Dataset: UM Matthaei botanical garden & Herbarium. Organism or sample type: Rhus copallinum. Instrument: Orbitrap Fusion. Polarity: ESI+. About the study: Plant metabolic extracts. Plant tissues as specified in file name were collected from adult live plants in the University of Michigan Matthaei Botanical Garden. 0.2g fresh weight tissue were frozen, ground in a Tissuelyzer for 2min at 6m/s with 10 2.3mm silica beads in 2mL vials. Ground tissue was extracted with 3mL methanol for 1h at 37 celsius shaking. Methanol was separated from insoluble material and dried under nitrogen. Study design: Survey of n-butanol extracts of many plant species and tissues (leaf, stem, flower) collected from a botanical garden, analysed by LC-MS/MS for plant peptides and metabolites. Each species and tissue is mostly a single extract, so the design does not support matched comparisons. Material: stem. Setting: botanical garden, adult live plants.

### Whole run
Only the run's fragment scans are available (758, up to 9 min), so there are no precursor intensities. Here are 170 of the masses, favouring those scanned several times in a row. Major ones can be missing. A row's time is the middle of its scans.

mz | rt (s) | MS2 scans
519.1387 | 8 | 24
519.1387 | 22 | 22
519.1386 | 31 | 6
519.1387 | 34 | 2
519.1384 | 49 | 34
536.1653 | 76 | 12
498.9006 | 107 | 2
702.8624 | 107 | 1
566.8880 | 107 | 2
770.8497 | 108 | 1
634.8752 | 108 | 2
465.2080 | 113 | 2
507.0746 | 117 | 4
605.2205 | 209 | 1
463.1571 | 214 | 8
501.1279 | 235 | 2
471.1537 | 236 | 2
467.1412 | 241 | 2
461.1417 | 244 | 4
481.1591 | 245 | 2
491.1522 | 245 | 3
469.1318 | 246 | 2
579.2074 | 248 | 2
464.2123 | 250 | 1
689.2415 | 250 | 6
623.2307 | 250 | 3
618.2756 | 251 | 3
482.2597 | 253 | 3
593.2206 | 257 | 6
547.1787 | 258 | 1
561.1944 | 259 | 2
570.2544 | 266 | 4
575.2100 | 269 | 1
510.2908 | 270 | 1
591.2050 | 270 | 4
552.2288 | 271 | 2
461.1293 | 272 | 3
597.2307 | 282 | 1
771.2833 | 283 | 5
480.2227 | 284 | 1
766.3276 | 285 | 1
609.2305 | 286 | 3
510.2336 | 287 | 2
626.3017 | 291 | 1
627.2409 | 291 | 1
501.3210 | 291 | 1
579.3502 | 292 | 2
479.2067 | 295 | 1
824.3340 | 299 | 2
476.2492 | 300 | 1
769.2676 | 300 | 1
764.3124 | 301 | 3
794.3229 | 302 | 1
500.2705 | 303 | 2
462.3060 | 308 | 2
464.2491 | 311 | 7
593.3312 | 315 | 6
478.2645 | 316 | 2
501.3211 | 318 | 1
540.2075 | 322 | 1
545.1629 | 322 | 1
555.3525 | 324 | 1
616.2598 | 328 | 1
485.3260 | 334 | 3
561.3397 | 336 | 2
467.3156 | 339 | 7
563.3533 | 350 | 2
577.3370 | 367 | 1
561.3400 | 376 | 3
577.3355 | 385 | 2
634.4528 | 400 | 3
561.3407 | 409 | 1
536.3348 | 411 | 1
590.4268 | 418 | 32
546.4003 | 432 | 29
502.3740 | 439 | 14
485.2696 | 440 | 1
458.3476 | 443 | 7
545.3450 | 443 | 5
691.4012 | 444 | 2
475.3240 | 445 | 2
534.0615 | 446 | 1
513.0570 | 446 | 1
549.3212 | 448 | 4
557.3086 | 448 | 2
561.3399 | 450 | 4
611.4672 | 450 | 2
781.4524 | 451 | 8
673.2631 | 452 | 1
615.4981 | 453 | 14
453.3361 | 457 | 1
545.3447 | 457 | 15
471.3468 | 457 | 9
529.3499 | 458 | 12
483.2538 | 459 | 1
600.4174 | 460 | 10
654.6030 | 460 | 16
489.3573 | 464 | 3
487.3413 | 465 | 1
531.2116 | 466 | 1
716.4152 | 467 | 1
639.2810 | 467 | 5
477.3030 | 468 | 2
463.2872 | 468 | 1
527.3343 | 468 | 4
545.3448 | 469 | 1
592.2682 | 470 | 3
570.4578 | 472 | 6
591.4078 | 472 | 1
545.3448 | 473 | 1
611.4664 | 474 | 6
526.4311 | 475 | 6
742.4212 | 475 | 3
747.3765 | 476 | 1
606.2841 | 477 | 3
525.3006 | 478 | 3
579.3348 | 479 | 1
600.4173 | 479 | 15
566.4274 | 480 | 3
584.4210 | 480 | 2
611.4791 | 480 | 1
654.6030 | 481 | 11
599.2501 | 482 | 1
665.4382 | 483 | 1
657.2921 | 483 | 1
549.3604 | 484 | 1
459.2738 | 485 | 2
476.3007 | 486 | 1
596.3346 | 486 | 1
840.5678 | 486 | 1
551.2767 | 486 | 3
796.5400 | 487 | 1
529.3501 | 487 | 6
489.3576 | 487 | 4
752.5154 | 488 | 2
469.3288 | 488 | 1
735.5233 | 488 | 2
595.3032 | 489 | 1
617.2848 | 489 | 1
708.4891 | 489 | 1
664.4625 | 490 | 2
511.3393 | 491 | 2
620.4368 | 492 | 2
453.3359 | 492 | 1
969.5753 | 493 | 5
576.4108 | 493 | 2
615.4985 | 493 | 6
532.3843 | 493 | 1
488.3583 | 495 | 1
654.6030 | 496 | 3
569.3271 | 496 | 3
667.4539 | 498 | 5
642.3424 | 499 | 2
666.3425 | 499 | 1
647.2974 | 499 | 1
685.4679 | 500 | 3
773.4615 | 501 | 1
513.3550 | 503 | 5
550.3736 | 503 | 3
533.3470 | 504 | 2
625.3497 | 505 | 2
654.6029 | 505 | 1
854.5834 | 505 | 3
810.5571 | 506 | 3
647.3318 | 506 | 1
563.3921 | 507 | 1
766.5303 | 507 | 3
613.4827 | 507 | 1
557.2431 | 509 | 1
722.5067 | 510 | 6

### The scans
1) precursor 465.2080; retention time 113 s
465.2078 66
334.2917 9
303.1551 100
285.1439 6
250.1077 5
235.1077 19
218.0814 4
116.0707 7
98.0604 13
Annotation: Tentatively COC1=C(NC(CCC(N)=O)COC2OC(CO)C(O)C(O)C2O)CC(O)(CO)CC1=O or a related isomer (C19H32N2O11, [M+H]+). (p = 0.51).
Assigned peaks: 465.2078 C19H33N2O11+ precursor; 303.1551 C13H23N2O6+; 285.1439 C13H21N2O5+; 250.1077 C13H16NO4+; 235.1077 C12H15N2O3+; 218.0814 C12H12NO3+; 116.0707 C5H10NO2+; 98.0604 C5H8NO+
Ranked candidates for C19H32N2O11 [M+H]+: COC1=C(NC(CCC(N)=O)COC2OC(CO)C(O)C(O)C2O)CC(O)(CO)CC1=O, p=38%; COC1=C(NC(CCC(N)=O)COC2C(CO)OC(O)C(O)C2O)CC(O)(CO)CC1=O, p=18%; COC1=C(NC(CO)CCC(N)=O)CC(CO)(OC2C(CO)OC(O)C(O)C2O)CC1=O, p=3%; something else, p=41%

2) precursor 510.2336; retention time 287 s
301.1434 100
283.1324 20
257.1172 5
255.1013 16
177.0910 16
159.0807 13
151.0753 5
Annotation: Tentatively COc1cc(C2Oc3c(OC)cc(CCCO)cc3C2COC2OC(CO)C(O)C2O)ccc1O or a related isomer (C25H32O10, [M+NH4]+). (p = 0.52). Class: 2-arylbenzofuran flavonoids.
Assigned peaks: 301.1434 C18H21O4+; 283.1324 C18H19O3+; 257.1172 C16H17O3+; 255.1013 C16H15O3+; 177.0910 C11H13O2+; 159.0807 C11H11O+; 151.0753 C9H11O2+

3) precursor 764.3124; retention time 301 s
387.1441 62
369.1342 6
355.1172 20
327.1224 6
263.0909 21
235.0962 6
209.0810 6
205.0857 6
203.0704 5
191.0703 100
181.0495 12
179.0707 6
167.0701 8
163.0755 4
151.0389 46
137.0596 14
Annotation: Tentatively COc1cc(C2OC(c3cc(OC)c(OC(CO)C(O)c4ccc(OC5OC(CO)C(O)C(O)C5O)c(OC)c4)c(OC)c3)C3COCC23)ccc1O or a related isomer (C37H46O16, [M+NH4]+). (p = 0.52). Class: Lignan glycosides.
Assigned peaks: 387.1441 C21H23O7+; 369.1342 C21H21O6+; 355.1172 C20H19O6+; 327.1224 C19H19O5+; 263.0909 C14H15O5+; 235.0962 C13H15O4+; 209.0810 C11H13O4+; 205.0857 C12H13O3+; 203.0704 C12H11O3+; 191.0703 C11H11O3+; 181.0495 C9H9O4+; 179.0707 C10H11O3+; 167.0701 C9H11O3+; 163.0755 C10H11O2+; 151.0389 C8H7O3+; 137.0596 C8H9O2+

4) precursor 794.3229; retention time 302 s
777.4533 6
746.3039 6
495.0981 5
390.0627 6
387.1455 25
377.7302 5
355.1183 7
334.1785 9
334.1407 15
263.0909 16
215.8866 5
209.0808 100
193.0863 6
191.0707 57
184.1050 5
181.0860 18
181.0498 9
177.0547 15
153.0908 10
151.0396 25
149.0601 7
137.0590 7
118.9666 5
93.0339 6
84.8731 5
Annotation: Tentatively COc1cc(C(O)C(CO)Oc2c(OC)cc(C3OC(c4cc(OC)c(O)c(OC)c4)C4COCC34)cc2OC)ccc1OC1OC(CO)C(O)C(O)C1O or a related isomer (C38H48O17, [M+NH4]+). (p = 0.52).
Assigned peaks: 746.3039 C37H48NO15+ loss of CH4O2; 495.0981 C18H23O16+; 390.0627 C21H12NO7+; 387.1455 C21H23O7+; 355.1183 C20H19O6+; 334.1407 C18H22O6+•; 263.0909 C14H15O5+; 209.0808 C11H13O4+; 193.0863 C11H13O3+; 191.0707 C11H11O3+; 181.0860 C10H13O3+; 181.0498 C9H9O4+; 177.0547 C10H9O3+; 153.0908 C9H13O2+; 151.0396 C8H7O3+; 149.0601 C9H9O2+; 137.0590 C8H9O2+; 93.0339 C6H5O+

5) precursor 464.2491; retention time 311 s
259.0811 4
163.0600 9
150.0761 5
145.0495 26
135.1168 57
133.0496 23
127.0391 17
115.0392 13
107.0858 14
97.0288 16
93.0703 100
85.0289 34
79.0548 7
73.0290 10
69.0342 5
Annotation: CC1(C)C2CC=C(COC3OC(COC4OCC(O)(CO)C4O)C(O)C(O)C3O)C1C2 or a close isomer (C21H34O10, [M+NH4]+). (p = 0.94).
Assigned peaks: 259.0811 C11H15O7+; 163.0600 C6H11O5+; 150.0761 C5H12NO4+; 145.0495 C6H9O4+; 135.1168 C10H15+; 133.0496 C5H9O4+; 127.0391 C6H7O3+; 115.0392 C5H7O3+; 107.0858 C8H11+; 97.0288 C5H5O2+; 93.0703 C7H9+; 85.0289 C4H5O2+; 79.0548 C6H7+; 73.0290 C3H5O2+; 69.0342 C4H5O+
Ranked candidates for C21H34O10 [M+NH4]+: CC1(C)C2CC=C(COC3OC(COC4OC(CO)C(O)C4O)C(O)C(O)C3O)C1C2, p=9%; CC1(C)C2CC=C(COC3OC(COC4OCC(O)(CO)C4O)C(O)C(O)C3O)C1C2, p=9%; CC1(C)C2C=C(COC3OC(COC4OCC(O)(CO)C4O)C(O)C(O)C3O)CC1C2, p=8%; CC1(C)C2CC=C(COC3OC(COC4OCC(O)C(O)C4O)C(O)C(O)C3O)C1C2, p=5%; something else, p=69%

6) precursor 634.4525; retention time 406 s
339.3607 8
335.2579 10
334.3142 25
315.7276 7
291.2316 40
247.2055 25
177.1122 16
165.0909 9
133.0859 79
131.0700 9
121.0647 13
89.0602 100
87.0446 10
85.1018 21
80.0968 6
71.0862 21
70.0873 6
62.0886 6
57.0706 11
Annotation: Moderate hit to Nonoxynol-9, CCCCCCCCCc1ccc(OCCOCCOCCOCCOCCOCCOCCOCCOCCO)cc1; C33H60O10 as [M+NH4]+. The formula is firmer than the structure.
Assigned peaks: 335.2579 C21H35O3+; 291.2316 C19H31O2+; 247.2055 C17H27O+; 177.1122 C8H17O4+; 165.0909 C10H13O2+; 133.0859 C6H13O3+; 131.0700 C6H11O3+; 121.0647 C8H9O+; 89.0602 C4H9O2+; 87.0446 C4H7O2+; 85.1018 C6H13+; 71.0862 C5H11+; 57.0706 C4H9+

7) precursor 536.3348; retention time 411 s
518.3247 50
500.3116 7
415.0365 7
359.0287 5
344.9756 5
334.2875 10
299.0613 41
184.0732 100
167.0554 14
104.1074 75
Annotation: Tentatively the lipid LPC 18:2;O (C26H50NO8P, [M+H]+). (p = 0.90).
Assigned peaks: 518.3247 C26H49NO7P+ loss of H2O; 500.3116 C26H47NO6P+ loss of 2 H2O; 184.0732 C5H15NO4P+; 104.1074 C5H14NO+

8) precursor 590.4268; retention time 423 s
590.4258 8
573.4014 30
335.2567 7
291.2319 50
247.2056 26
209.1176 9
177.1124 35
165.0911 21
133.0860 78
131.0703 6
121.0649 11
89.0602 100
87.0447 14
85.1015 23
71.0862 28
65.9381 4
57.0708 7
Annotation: Tentatively CCCCCCCCCc1ccc(OCCOCCOCCOCCOCCOCCOCCOCCO)cc1 or a related isomer (C31H56O9, [M+NH4]+). (p = 0.53).
Assigned peaks: 590.4258 C31H60NO9+ precursor; 573.4014 C31H57O9+ loss of NH3; 291.2319 C19H31O2+; 247.2056 C17H27O+; 209.1176 C12H17O3+; 165.0911 C10H13O2+; 131.0703 C6H11O3+; 121.0649 C8H9O+; 87.0447 C4H7O2+; 85.1015 C6H13+; 71.0862 C5H11+; 57.0708 C4H9+
Ranked candidates for C31H56O9 [M+NH4]+: CCCCCCCCCc1ccc(OCCOCCOCCOCCOCCOCCOCCOCCO)cc1, p=42%; CCCCCCC(C)(C)c1ccc(OCCOCCOCCOCCOCCOCCOCCOCCO)cc1, p=7%; CCC(C)CCC(CC)c1ccc(OCCOCCOCCOCCOCCOCCOCCOCCO)cc1, p=3%; something else, p=48%

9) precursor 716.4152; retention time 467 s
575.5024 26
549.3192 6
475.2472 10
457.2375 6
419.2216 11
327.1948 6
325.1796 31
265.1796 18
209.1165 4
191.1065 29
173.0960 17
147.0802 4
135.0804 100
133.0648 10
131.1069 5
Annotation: Tentatively CCCCOCC(O)COc1ccc(C(C)(C)c2ccc(OCC(O)COc3ccc(C(C)(C)c4ccc(OCC5CO5)cc4)cc3)cc2)cc1 or a related isomer (C43H54O8, [M+NH4]+). (p = 0.51).
Assigned peaks: 549.3192 C34H45O6+; 475.2472 C30H35O5+; 457.2375 C30H33O4+; 419.2216 C27H31O4+; 327.1948 C21H27O3+; 325.1796 C21H25O3+; 265.1796 C16H25O3+; 209.1165 C12H17O3+; 191.1065 C12H15O2+; 173.0960 C12H13O+; 147.0802 C10H11O+; 135.0804 C9H11O+; 133.0648 C9H9O+; 131.1069 C7H15O2+
Ranked candidates for C43H54O8 [M+NH4]+: CCCCOCC(O)COc1ccc(C(C)(C)c2ccc(OCC(O)COc3ccc(C(C)(C)c4ccc(OCC5CO5)cc4)cc3)cc2)cc1, p=37%; CC(C)COCC(O)COc1ccc(C(C)(C)c2ccc(OCC(O)COc3ccc(C(C)(C)c4ccc(OCC5CO5)cc4)cc3)cc2)cc1, p=15%; something else, p=48%

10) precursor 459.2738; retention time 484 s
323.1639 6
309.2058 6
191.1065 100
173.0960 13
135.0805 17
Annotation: [M+H]+ of C27H38O6, probably CCCCOCCOCC(O)COc1ccc(C(C)(C)c2ccc(OCC3CO3)cc2)cc1. (p = 0.71).
Assigned peaks: 309.2058 C18H29O4+ from *C(C)(C)c1ccc(OCC(O)COCCOCCCC)cc1; 191.1065 C12H15O2+ from *C(C)(C)c1ccc(OCC2CO2)cc1; 173.0960 C12H13O+; 135.0805 C9H11O+
Ranked candidates for C27H38O6 [M+H]+: CCCCOCCOCC(O)COc1ccc(C(C)(C)c2ccc(OCC3CO3)cc2)cc1, p=71%; something else, p=29%

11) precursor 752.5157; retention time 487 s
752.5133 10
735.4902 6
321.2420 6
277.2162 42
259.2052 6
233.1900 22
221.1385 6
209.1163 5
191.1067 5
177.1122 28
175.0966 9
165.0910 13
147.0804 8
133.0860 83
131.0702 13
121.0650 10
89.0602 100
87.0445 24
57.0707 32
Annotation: [M+NH4]+ of C38H70O13, probably CC(C)(C)CC(C)(C)c1ccc(OCCOCCOCCOCCOCCOCCOCCOCCOCCOCCOCCOCCO)cc1. (p = 0.74). Class: Benzene and substituted derivatives.
Assigned peaks: 752.5133 C38H74NO13+ precursor; 735.4902 C38H71O13+ loss of NH3; 321.2420 C20H33O3+ from *CCOCCOCCOc1ccc(C(C)(C)CC(C)(C)C)cc1; 277.2162 C18H29O2+ from *CCOCCOc1ccc(C(C)(C)CC(C)(C)C)cc1; 259.2052 C18H27O+; 233.1900 C16H25O+ from *CCOc1ccc(C(C)(C)CC(C)(C)C)cc1; 221.1385 C10H21O5+ from *CCOCCOCCOCCOCCO; 191.1067 C12H15O2+; 177.1122 C8H17O4+ from *CCOCCOCCOCCO; 175.0966 C8H15O4+; 165.0910 C10H13O2+; 147.0804 C10H11O+; 133.0860 C6H13O3+ from *CCOCCOCCO; 131.0702 C6H11O3+; 121.0650 C8H9O+; 89.0602 C4H9O2+ from *CCOCCO; 87.0445 C4H7O2+; 57.0707 C4H9+ from *C(C)(C)C
Ranked candidates for C38H70O13 [M+NH4]+: CC(C)(C)CC(C)(C)c1ccc(OCCOCCOCCOCCOCCOCCOCCOCCOCCOCCOCCOCCO)cc1, p=74%; CCCCCCCCc1ccc(OCCOCCOCCOCCOCCOCCOCCOCCOCCOCCOCCOCCO)cc1, p=4%; something else, p=22%

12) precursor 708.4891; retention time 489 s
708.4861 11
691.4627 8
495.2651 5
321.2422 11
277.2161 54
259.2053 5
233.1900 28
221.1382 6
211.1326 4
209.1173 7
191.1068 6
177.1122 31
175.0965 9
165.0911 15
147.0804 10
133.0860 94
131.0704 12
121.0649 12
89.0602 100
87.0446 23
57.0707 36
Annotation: [M+NH4]+ of C36H66O12; best candidate, uncertain: Octoxynol-11, CC(C)(C)CC(C)(C)c1ccc(OCCOCCOCCOCCOCCOCCOCCOCCOCCOCCOCCO)cc1. (p = 0.57).
Assigned peaks: 708.4861 C36H70NO12+ precursor; 691.4627 C36H67O12+ loss of NH3; 321.2422 C20H33O3+; 277.2161 C18H29O2+; 259.2053 C18H27O+; 233.1900 C16H25O+; 221.1382 C10H21O5+; 211.1326 C12H19O3+; 209.1173 C12H17O3+; 191.1068 C12H15O2+; 177.1122 C8H17O4+; 175.0965 C8H15O4+; 165.0911 C10H13O2+; 147.0804 C10H11O+; 133.0860 C6H13O3+; 131.0704 C6H11O3+; 121.0649 C8H9O+; 89.0602 C4H9O2+; 87.0446 C4H7O2+; 57.0707 C4H9+
Ranked candidates for C36H66O12 [M+NH4]+: Octoxynol-11, CC(C)(C)CC(C)(C)c1ccc(OCCOCCOCCOCCOCCOCCOCCOCCOCCOCCOCCO)cc1, p=57%; CCCCCCCCc1ccc(OCCOCCOCCOCCOCCOCCOCCOCCOCCOCCOCCO)cc1, p=8%; something else, p=35%

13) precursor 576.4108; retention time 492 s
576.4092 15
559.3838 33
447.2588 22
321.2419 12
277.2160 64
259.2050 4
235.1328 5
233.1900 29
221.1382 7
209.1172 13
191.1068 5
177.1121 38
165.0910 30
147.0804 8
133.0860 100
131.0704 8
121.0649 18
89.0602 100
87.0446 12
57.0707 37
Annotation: [M+NH4]+ of C30H54O9; best candidate, uncertain: Anapoe-X-114, CC(C)(C)CC(C)(C)c1ccc(OCCOCCOCCOCCOCCOCCOCCOCCO)cc1. (p = 0.54).
Assigned peaks: 576.4092 C30H58NO9+ precursor; 559.3838 C30H55O9+ loss of NH3; 447.2588 C22H39O9+; 277.2160 C18H29O2+; 259.2050 C18H27O+; 235.1328 C14H19O3+; 233.1900 C16H25O+; 221.1382 C10H21O5+; 209.1172 C12H17O3+; 191.1068 C12H15O2+; 177.1121 C8H17O4+; 165.0910 C10H13O2+; 147.0804 C10H11O+; 133.0860 C6H13O3+; 131.0704 C6H11O3+; 121.0649 C8H9O+; 89.0602 C4H9O2+; 87.0446 C4H7O2+; 57.0707 C4H9+
Ranked candidates for C30H54O9 [M+NH4]+: Anapoe-X-114, CC(C)(C)CC(C)(C)c1ccc(OCCOCCOCCOCCOCCOCCOCCOCCO)cc1, p=54%; CCCCCCCCc1ccc(OCCOCCOCCOCCOCCOCCOCCOCCO)cc1, p=11%; something else, p=35%

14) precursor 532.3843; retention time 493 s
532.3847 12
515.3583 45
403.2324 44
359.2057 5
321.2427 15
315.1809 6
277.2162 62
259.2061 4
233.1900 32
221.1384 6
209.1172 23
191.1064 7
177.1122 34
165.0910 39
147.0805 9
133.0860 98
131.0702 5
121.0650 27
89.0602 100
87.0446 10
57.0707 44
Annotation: [M+NH4]+ of C28H50O8, probably CC(C)(C)CC(C)(C)c1ccc(OCCOCCOCCOCCOCCOCCOCCO)cc1. (p = 0.79).
Assigned peaks: 532.3847 C28H54NO8+ precursor; 515.3583 C28H51O8+ loss of NH3; 403.2324 C20H35O8+ from *c1ccc(OCCOCCOCCOCCOCCOCCOCCO)cc1; 359.2057 C18H31O7+; 315.1809 C16H27O6+; 277.2162 C18H29O2+ from *CCOCCOc1ccc(C(C)(C)CC(C)(C)C)cc1; 259.2061 C18H27O+; 233.1900 C16H25O+ from *CCOc1ccc(C(C)(C)CC(C)(C)C)cc1; 209.1172 C12H17O3+; 191.1064 C12H15O2+; 165.0910 C10H13O2+; 147.0805 C10H11O+; 131.0702 C6H11O3+; 121.0650 C8H9O+; 87.0446 C4H7O2+; 57.0707 C4H9+ from *C(C)(C)C
Ranked candidates for C28H50O8 [M+NH4]+: CC(C)(C)CC(C)(C)c1ccc(OCCOCCOCCOCCOCCOCCOCCO)cc1, p=79%; something else, p=21%

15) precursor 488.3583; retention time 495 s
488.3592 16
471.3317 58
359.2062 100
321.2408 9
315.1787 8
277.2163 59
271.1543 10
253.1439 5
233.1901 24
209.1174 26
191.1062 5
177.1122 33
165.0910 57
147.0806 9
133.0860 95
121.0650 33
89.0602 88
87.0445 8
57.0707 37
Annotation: [M+NH4]+ of C26H46O7, probably CC(C)(C)CC(C)(C)c1ccc(OCCOCCOCCOCCOCCOCCO)cc1. (p = 0.78).
Assigned peaks: 488.3592 C26H50NO7+ precursor; 471.3317 C26H47O7+ loss of NH3; 359.2062 C18H31O7+ from *c1ccc(OCCOCCOCCOCCOCCOCCO)cc1; 271.1543 C14H23O5+; 253.1439 C14H21O4+; 233.1901 C16H25O+ from *CCOc1ccc(C(C)(C)CC(C)(C)C)cc1; 209.1174 C12H17O3+; 191.1062 C12H15O2+; 165.0910 C10H13O2+; 147.0806 C10H11O+; 121.0650 C8H9O+; 87.0445 C4H7O2+; 57.0707 C4H9+ from *C(C)(C)C
Ranked candidates for C26H46O7 [M+NH4]+: CC(C)(C)CC(C)(C)c1ccc(OCCOCCOCCOCCOCCOCCO)cc1, p=78%; something else, p=22%

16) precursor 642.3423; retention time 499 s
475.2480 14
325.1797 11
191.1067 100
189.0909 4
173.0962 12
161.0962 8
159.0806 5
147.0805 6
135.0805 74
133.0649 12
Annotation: [M+NH4]+ of C39H44O7, probably CC(C)(c1ccc(OCC(O)COc2ccc(C(C)(C)c3ccc(OCC4CO4)cc3)cc2)cc1)c1ccc(OCC2CO2)cc1. (p = 0.70).
Assigned peaks: 475.2480 C30H35O5+; 325.1797 C21H25O3+; 191.1067 C12H15O2+ from *C(C)(C)c1ccc(OCC2CO2)cc1; 189.0909 C12H13O2+; 173.0962 C12H13O+; 161.0962 C11H13O+; 159.0806 C11H11O+; 147.0805 C10H11O+; 135.0805 C9H11O+; 133.0649 C9H9O+
Ranked candidates for C39H44O7 [M+NH4]+: CC(C)(c1ccc(OCC(O)COc2ccc(C(C)(C)c3ccc(OCC4CO4)cc3)cc2)cc1)c1ccc(OCC2CO2)cc1, p=70%; something else, p=30%

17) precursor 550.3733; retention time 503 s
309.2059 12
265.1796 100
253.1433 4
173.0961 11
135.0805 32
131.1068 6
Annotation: [M+NH4]+ of C31H48O7; best candidate, uncertain: CCCCOCCOCC(O)COc1ccc(C(C)(C)c2ccc(OCC(O)COCCCC)cc2)cc1. (p = 0.65).
Assigned peaks: 309.2059 C18H29O4+; 265.1796 C16H25O3+; 253.1433 C14H21O4+; 173.0961 C12H13O+; 135.0805 C9H11O+; 131.1068 C7H15O2+
Ranked candidates for C31H48O7 [M+NH4]+: CCCCOCCOCC(O)COc1ccc(C(C)(C)c2ccc(OCC(O)COCCCC)cc2)cc1, p=65%; CC(C)COCCOCC(O)COc1ccc(C(C)(C)c2ccc(OCC(O)COCC(C)C)cc2)cc1 (in silico), p=3%; something else, p=32%

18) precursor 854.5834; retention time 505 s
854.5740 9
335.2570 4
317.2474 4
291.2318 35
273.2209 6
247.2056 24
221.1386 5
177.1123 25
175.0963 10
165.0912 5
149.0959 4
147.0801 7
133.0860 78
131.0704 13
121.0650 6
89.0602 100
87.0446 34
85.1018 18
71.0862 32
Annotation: Tentatively CCCCCCCCCc1ccc(OCCOCCOCCOCCOCCOCCOCCOCCOCCOCCOCCOCCOCCOCCO)cc1 or a related isomer (C43H80O15, [M+NH4]+). (p = 0.52). Class: Phenol ethers.
Assigned peaks: 335.2570 C21H35O3+; 317.2474 C21H33O2+; 291.2318 C19H31O2+; 273.2209 C19H29O+; 247.2056 C17H27O+; 221.1386 C10H21O5+; 177.1123 C8H17O4+; 175.0963 C8H15O4+; 165.0912 C10H13O2+; 149.0959 C10H13O+; 147.0801 C10H11O+; 133.0860 C6H13O3+; 131.0704 C6H11O3+; 121.0650 C8H9O+; 89.0602 C4H9O2+; 87.0446 C4H7O2+; 85.1018 C6H13+; 71.0862 C5H11+
Ranked candidates for C43H80O15 [M+NH4]+: CCCCCCCCCc1ccc(OCCOCCOCCOCCOCCOCCOCCOCCOCCOCCOCCOCCOCCOCCO)cc1, p=33%; CCC(C)CCC(CC)c1ccc(OCCOCCOCCOCCOCCOCCOCCOCCOCCOCCOCCOCCOCCOCCO)cc1, p=6%; CCCCCCC(C)(C)c1ccc(OCCOCCOCCOCCOCCOCCOCCOCCOCCOCCOCCOCCOCCOCCO)cc1, p=4%; something else, p=57%

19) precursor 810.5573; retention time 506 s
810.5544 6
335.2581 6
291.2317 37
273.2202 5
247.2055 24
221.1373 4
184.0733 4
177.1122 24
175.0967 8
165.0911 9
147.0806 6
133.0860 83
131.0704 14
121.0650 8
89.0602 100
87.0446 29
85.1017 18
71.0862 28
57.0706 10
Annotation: Tentatively CCCCCCCCCc1ccc(OCCOCCOCCOCCOCCOCCOCCOCCOCCOCCOCCOCCOCCO)cc1 or a related isomer (C41H76O14, [M+NH4]+). (p = 0.52).
Assigned peaks: 810.5544 C41H80NO14+ precursor; 335.2581 C21H35O3+; 291.2317 C19H31O2+; 273.2202 C19H29O+; 247.2055 C17H27O+; 177.1122 C8H17O4+; 175.0967 C8H15O4+; 165.0911 C10H13O2+; 147.0806 C10H11O+; 133.0860 C6H13O3+; 131.0704 C6H11O3+; 121.0650 C8H9O+; 89.0602 C4H9O2+; 87.0446 C4H7O2+; 85.1017 C6H13+; 71.0862 C5H11+; 57.0706 C4H9+
Ranked candidates for C41H76O14 [M+NH4]+: CCCCCCCCCc1ccc(OCCOCCOCCOCCOCCOCCOCCOCCOCCOCCOCCOCCOCCO)cc1, p=23%; CCCCCCC(C)(C)c1ccc(OCCOCCOCCOCCOCCOCCOCCOCCOCCOCCOCCOCCOCCO)cc1, p=5%; CCC(C)CCC(CC)c1ccc(OCCOCCOCCOCCOCCOCCOCCOCCOCCOCCOCCOCCOCCO)cc1, p=5%; CCCCCC(C)(CC)c1ccc(OCCOCCOCCOCCOCCOCCOCCOCCOCCOCCOCCOCCOCCO)cc1, p=3%; something else, p=64%

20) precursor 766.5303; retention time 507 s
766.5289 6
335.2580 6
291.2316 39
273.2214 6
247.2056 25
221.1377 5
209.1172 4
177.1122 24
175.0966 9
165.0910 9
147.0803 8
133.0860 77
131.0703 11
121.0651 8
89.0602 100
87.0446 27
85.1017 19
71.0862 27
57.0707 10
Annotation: Tentatively CCCCCCCCCc1ccc(OCCOCCOCCOCCOCCOCCOCCOCCOCCOCCOCCOCCO)cc1 or a related isomer (C39H72O13, [M+NH4]+). (p = 0.52).
Assigned peaks: 766.5289 C39H76NO13+ precursor; 335.2580 C21H35O3+; 291.2316 C19H31O2+; 273.2214 C19H29O+; 247.2056 C17H27O+; 221.1377 C10H21O5+; 209.1172 C12H17O3+; 177.1122 C8H17O4+; 175.0966 C8H15O4+; 165.0910 C10H13O2+; 147.0803 C10H11O+; 133.0860 C6H13O3+; 131.0703 C6H11O3+; 121.0651 C8H9O+; 89.0602 C4H9O2+; 87.0446 C4H7O2+; 85.1017 C6H13+; 71.0862 C5H11+; 57.0707 C4H9+
Ranked candidates for C39H72O13 [M+NH4]+: CCCCCCCCCc1ccc(OCCOCCOCCOCCOCCOCCOCCOCCOCCOCCOCCOCCO)cc1, p=33%; CCCCCCC(C)(C)c1ccc(OCCOCCOCCOCCOCCOCCOCCOCCOCCOCCOCCOCCO)cc1, p=4%; something else, p=63%

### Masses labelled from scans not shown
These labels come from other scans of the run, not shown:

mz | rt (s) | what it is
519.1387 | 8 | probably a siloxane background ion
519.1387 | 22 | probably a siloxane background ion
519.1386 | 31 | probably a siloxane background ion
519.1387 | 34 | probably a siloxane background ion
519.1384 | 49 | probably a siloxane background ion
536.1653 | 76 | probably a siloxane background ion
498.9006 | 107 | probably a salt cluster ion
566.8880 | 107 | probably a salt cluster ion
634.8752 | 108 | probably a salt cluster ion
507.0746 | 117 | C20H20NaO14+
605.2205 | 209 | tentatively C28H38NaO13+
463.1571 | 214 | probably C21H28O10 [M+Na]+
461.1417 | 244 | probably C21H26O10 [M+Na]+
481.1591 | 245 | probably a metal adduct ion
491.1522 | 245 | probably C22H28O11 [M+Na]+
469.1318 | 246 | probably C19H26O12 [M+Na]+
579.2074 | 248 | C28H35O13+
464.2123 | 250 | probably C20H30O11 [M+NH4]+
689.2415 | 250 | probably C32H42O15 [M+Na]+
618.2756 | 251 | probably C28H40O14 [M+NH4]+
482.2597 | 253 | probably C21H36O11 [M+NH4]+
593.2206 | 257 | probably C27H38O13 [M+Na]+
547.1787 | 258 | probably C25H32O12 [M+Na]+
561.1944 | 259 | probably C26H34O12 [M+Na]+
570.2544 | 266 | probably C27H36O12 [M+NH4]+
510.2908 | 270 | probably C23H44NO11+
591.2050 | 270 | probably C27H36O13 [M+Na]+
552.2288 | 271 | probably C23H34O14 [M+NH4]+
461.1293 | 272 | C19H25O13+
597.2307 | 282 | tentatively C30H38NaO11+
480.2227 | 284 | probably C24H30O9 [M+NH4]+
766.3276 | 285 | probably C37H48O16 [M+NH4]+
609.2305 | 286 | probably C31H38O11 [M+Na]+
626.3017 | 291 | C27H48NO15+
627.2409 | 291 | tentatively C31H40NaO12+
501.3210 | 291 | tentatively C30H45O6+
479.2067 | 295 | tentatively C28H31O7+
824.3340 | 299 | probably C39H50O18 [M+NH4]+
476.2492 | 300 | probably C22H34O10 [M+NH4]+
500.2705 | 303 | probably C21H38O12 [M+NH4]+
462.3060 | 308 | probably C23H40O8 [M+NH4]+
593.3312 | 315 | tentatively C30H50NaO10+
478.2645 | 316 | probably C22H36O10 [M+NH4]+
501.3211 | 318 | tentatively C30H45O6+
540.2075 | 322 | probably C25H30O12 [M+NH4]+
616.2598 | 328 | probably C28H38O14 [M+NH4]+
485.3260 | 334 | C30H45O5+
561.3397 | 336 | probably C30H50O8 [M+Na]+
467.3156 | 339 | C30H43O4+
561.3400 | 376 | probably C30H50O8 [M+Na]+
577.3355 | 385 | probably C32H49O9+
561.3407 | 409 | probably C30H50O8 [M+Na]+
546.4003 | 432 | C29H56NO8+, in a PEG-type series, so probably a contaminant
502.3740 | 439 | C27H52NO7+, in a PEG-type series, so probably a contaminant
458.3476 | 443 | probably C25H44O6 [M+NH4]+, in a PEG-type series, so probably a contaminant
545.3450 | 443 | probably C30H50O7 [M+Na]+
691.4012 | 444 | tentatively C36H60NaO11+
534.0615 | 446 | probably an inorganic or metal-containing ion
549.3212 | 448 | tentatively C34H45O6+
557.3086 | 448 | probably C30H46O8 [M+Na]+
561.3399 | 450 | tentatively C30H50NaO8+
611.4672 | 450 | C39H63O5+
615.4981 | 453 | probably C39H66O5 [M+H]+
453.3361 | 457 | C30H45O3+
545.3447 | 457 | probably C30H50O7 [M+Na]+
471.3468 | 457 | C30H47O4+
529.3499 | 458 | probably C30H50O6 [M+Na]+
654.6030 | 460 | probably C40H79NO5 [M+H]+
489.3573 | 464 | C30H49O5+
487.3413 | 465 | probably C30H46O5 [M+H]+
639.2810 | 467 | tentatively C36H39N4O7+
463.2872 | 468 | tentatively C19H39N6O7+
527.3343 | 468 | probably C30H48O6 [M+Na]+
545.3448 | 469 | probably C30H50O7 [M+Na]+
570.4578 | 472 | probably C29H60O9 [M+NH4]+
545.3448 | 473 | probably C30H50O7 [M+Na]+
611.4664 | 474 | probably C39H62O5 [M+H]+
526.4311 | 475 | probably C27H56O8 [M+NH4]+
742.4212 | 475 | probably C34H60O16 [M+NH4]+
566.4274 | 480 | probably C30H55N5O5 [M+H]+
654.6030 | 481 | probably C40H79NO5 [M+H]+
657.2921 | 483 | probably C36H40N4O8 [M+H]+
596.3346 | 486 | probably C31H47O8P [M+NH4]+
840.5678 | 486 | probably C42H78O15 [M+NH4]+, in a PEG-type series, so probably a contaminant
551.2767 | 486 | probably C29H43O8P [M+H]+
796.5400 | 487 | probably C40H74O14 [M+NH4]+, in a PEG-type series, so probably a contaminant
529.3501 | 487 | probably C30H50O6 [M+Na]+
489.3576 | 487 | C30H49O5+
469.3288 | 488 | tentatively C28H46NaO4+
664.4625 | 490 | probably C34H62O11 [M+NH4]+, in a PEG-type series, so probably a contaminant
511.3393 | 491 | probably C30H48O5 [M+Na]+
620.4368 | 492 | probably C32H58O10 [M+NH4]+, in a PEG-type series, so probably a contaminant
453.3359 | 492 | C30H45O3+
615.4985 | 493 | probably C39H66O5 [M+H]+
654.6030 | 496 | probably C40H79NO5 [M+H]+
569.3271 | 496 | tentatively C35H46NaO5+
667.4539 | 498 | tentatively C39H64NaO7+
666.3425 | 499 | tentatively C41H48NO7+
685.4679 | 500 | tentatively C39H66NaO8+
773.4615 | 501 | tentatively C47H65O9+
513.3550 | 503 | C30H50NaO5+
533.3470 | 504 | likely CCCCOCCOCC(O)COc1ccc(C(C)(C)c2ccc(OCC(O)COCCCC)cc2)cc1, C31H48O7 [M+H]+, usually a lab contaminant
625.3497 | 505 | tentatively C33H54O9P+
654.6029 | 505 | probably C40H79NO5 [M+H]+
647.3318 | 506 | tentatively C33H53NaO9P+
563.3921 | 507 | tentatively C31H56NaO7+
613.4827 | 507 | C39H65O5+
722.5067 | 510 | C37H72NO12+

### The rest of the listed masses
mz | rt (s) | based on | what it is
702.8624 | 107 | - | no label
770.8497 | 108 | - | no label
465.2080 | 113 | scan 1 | tentatively COC1=C(NC(CCC(N)=O)COC2OC(CO)C(O)C(O)C2O)CC(O)(CO)CC1=O or an isomer, C19H32N2O11 [M+H]+
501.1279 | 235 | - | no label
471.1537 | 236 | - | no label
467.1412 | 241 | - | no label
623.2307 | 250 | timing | probably [M+Na]+ of the molecule that gives 618.2756 (C28H40O14)
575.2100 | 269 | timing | probably [M+Na]+ of the molecule that gives 570.2544 (C27H36O12)
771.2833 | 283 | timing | probably [M+Na]+ of the molecule that gives 766.3276 (C37H48O16)
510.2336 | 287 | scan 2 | tentatively COc1cc(C2Oc3c(OC)cc(CCCO)cc3C2COC2OC(CO)C(O)C2O)ccc1O or an isomer, C25H32O10 [M+NH4]+
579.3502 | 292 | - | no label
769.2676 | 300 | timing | probably [M+Na]+ of the molecule that gives 764.3124 (C37H46O16)
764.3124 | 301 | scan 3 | tentatively COc1cc(C2OC(c3cc(OC)c(OC(CO)C(O)c4ccc(OC5OC(CO)C(O)C(O)C5O)c(OC)c4)c(OC)c3)C3COCC23)ccc1O or an isomer, C37H46O16 [M+NH4]+
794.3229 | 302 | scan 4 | tentatively COc1cc(C(O)C(CO)Oc2c(OC)cc(C3OC(c4cc(OC)c(O)c(OC)c4)C4COCC34)cc2OC)ccc1OC1OC(CO)C(O)C(O)C1O or an isomer, C38H48O17 [M+NH4]+
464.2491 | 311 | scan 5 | CC1(C)C2CC=C(COC3OC(COC4OCC(O)(CO)C4O)C(O)C(O)C3O)C1C2 or an isomer, C21H34O10 [M+NH4]+
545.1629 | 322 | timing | probably [M+Na]+ of the molecule that gives 540.2075 (C25H30O12)
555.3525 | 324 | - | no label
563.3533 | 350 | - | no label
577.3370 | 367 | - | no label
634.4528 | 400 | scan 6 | tentatively Nonoxynol-9 or an isomer, C33H60O10 [M+NH4]+, usually a lab contaminant
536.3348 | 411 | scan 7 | tentatively LPC 18:2;O, C26H50NO8P [M+H]+
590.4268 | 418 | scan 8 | tentatively CCCCCCCCCc1ccc(OCCOCCOCCOCCOCCOCCOCCOCCO)cc1 or an isomer, C31H56O9 [M+NH4]+, usually a lab contaminant
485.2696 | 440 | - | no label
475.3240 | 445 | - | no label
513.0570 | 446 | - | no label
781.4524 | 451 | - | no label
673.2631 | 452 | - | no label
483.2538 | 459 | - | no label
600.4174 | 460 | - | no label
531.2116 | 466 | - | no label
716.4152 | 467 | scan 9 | tentatively CCCCOCC(O)COc1ccc(C(C)(C)c2ccc(OCC(O)COc3ccc(C(C)(C)c4ccc(OCC5CO5)cc4)cc3)cc2)cc1 or an isomer, C43H54O8 [M+NH4]+
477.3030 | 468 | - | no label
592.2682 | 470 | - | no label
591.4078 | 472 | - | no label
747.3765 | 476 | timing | probably [M+Na]+ of the molecule that gives 742.4212 (C34H60O16)
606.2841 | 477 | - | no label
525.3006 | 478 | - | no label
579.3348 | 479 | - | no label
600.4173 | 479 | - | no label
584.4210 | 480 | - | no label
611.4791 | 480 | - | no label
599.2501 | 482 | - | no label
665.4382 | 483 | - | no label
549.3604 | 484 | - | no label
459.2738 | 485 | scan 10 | likely CCCCOCCOCC(O)COc1ccc(C(C)(C)c2ccc(OCC3CO3)cc2)cc1, C27H38O6 [M+H]+, usually a lab contaminant
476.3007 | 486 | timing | probably [M+NH4]+ of the molecule that gives 459.2738 (C27H38O6), usually a lab contaminant
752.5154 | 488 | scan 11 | likely CC(C)(C)CC(C)(C)c1ccc(OCCOCCOCCOCCOCCOCCOCCOCCOCCOCCOCCOCCO)cc1, C38H70O13 [M+NH4]+, usually a lab contaminant
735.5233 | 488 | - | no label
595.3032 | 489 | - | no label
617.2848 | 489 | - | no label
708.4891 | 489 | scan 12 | tentatively Octoxynol-11, C36H66O12 [M+NH4]+, usually a lab contaminant
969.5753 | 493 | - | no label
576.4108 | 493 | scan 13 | tentatively Anapoe-X-114, C30H54O9 [M+NH4]+, usually a lab contaminant
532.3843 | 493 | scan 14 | likely CC(C)(C)CC(C)(C)c1ccc(OCCOCCOCCOCCOCCOCCOCCO)cc1, C28H50O8 [M+NH4]+, usually a lab contaminant
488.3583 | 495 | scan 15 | likely CC(C)(C)CC(C)(C)c1ccc(OCCOCCOCCOCCOCCOCCO)cc1, C26H46O7 [M+NH4]+, usually a lab contaminant
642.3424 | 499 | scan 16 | likely CC(C)(c1ccc(OCC(O)COc2ccc(C(C)(C)c3ccc(OCC4CO4)cc3)cc2)cc1)c1ccc(OCC2CO2)cc1, C39H44O7 [M+NH4]+, usually a lab contaminant
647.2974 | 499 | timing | probably [M+Na]+ of the molecule that gives 642.3424 (C39H44O7), usually a lab contaminant
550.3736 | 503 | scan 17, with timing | probably [M+NH4]+ of the molecule that gives 533.3470 (C31H48O7), usually a lab contaminant
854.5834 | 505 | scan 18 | tentatively CCCCCCCCCc1ccc(OCCOCCOCCOCCOCCOCCOCCOCCOCCOCCOCCOCCOCCOCCO)cc1 or an isomer, C43H80O15 [M+NH4]+, usually a lab contaminant
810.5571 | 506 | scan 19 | tentatively CCCCCCCCCc1ccc(OCCOCCOCCOCCOCCOCCOCCOCCOCCOCCOCCOCCOCCO)cc1 or an isomer, C41H76O14 [M+NH4]+, usually a lab contaminant
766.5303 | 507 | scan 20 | tentatively CCCCCCCCCc1ccc(OCCOCCOCCOCCOCCOCCOCCOCCOCCOCCOCCOCCO)cc1 or an isomer, C39H72O13 [M+NH4]+, usually a lab contaminant
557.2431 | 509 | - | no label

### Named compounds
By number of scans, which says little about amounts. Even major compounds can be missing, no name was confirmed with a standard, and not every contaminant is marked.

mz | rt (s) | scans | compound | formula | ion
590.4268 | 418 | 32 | tentatively CCCCCCCCCc1ccc(OCCOCCOCCOCCOCCOCCOCCOCCO)cc1 or an isomer, usually a lab contaminant | C31H56O9 | [M+NH4]+
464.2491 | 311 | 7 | CC1(C)C2CC=C(COC3OC(COC4OCC(O)(CO)C4O)C(O)C(O)C3O)C1C2 or an isomer | C21H34O10 | [M+NH4]+
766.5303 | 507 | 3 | tentatively CCCCCCCCCc1ccc(OCCOCCOCCOCCOCCOCCOCCOCCOCCOCCOCCOCCO)cc1 or an isomer, usually a lab contaminant | C39H72O13 | [M+NH4]+
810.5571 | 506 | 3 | tentatively CCCCCCCCCc1ccc(OCCOCCOCCOCCOCCOCCOCCOCCOCCOCCOCCOCCOCCO)cc1 or an isomer, usually a lab contaminant | C41H76O14 | [M+NH4]+
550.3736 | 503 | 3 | likely CCCCOCCOCC(O)COc1ccc(C(C)(C)c2ccc(OCC(O)COCCCC)cc2)cc1, usually a lab contaminant | C31H48O7 | probably [M+NH4]+
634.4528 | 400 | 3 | tentatively Nonoxynol-9 or an isomer, usually a lab contaminant | C33H60O10 | [M+NH4]+
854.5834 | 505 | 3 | tentatively CCCCCCCCCc1ccc(OCCOCCOCCOCCOCCOCCOCCOCCOCCOCCOCCOCCOCCOCCO)cc1 or an isomer, usually a lab contaminant | C43H80O15 | [M+NH4]+
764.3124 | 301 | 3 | tentatively COc1cc(C2OC(c3cc(OC)c(OC(CO)C(O)c4ccc(OC5OC(CO)C(O)C(O)C5O)c(OC)c4)c(OC)c3)C3COCC23)ccc1O or an isomer | C37H46O16 | [M+NH4]+
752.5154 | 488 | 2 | likely CC(C)(C)CC(C)(C)c1ccc(OCCOCCOCCOCCOCCOCCOCCOCCOCCOCCOCCOCCO)cc1, usually a lab contaminant | C38H70O13 | [M+NH4]+
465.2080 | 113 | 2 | tentatively COC1=C(NC(CCC(N)=O)COC2OC(CO)C(O)C(O)C2O)CC(O)(CO)CC1=O or an isomer | C19H32N2O11 | [M+H]+
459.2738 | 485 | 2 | likely CCCCOCCOCC(O)COc1ccc(C(C)(C)c2ccc(OCC3CO3)cc2)cc1, usually a lab contaminant | C27H38O6 | [M+H]+
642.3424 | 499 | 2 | likely CC(C)(c1ccc(OCC(O)COc2ccc(C(C)(C)c3ccc(OCC4CO4)cc3)cc2)cc1)c1ccc(OCC2CO2)cc1, usually a lab contaminant | C39H44O7 | [M+NH4]+
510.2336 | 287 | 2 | tentatively COc1cc(C2Oc3c(OC)cc(CCCO)cc3C2COC2OC(CO)C(O)C2O)ccc1O or an isomer | C25H32O10 | [M+NH4]+
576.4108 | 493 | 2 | tentatively Anapoe-X-114, usually a lab contaminant | C30H54O9 | [M+NH4]+
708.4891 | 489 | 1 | tentatively Octoxynol-11, usually a lab contaminant | C36H66O12 | [M+NH4]+
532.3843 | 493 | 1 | likely CC(C)(C)CC(C)(C)c1ccc(OCCOCCOCCOCCOCCOCCOCCO)cc1, usually a lab contaminant | C28H50O8 | [M+NH4]+
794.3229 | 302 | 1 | tentatively COc1cc(C(O)C(CO)Oc2c(OC)cc(C3OC(c4cc(OC)c(O)c(OC)c4)C4COCC34)cc2OC)ccc1OC1OC(CO)C(O)C(O)C1O or an isomer | C38H48O17 | [M+NH4]+
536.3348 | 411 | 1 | tentatively LPC 18:2;O | C26H50NO8P | [M+H]+
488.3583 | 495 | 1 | likely CC(C)(C)CC(C)(C)c1ccc(OCCOCCOCCOCCOCCOCCO)cc1, usually a lab contaminant | C26H46O7 | [M+NH4]+
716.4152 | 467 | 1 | tentatively CCCCOCC(O)COc1ccc(C(C)(C)c2ccc(OCC(O)COc3ccc(C(C)(C)c4ccc(OCC5CO5)cc4)cc3)cc2)cc1 or an isomer | C43H54O8 | [M+NH4]+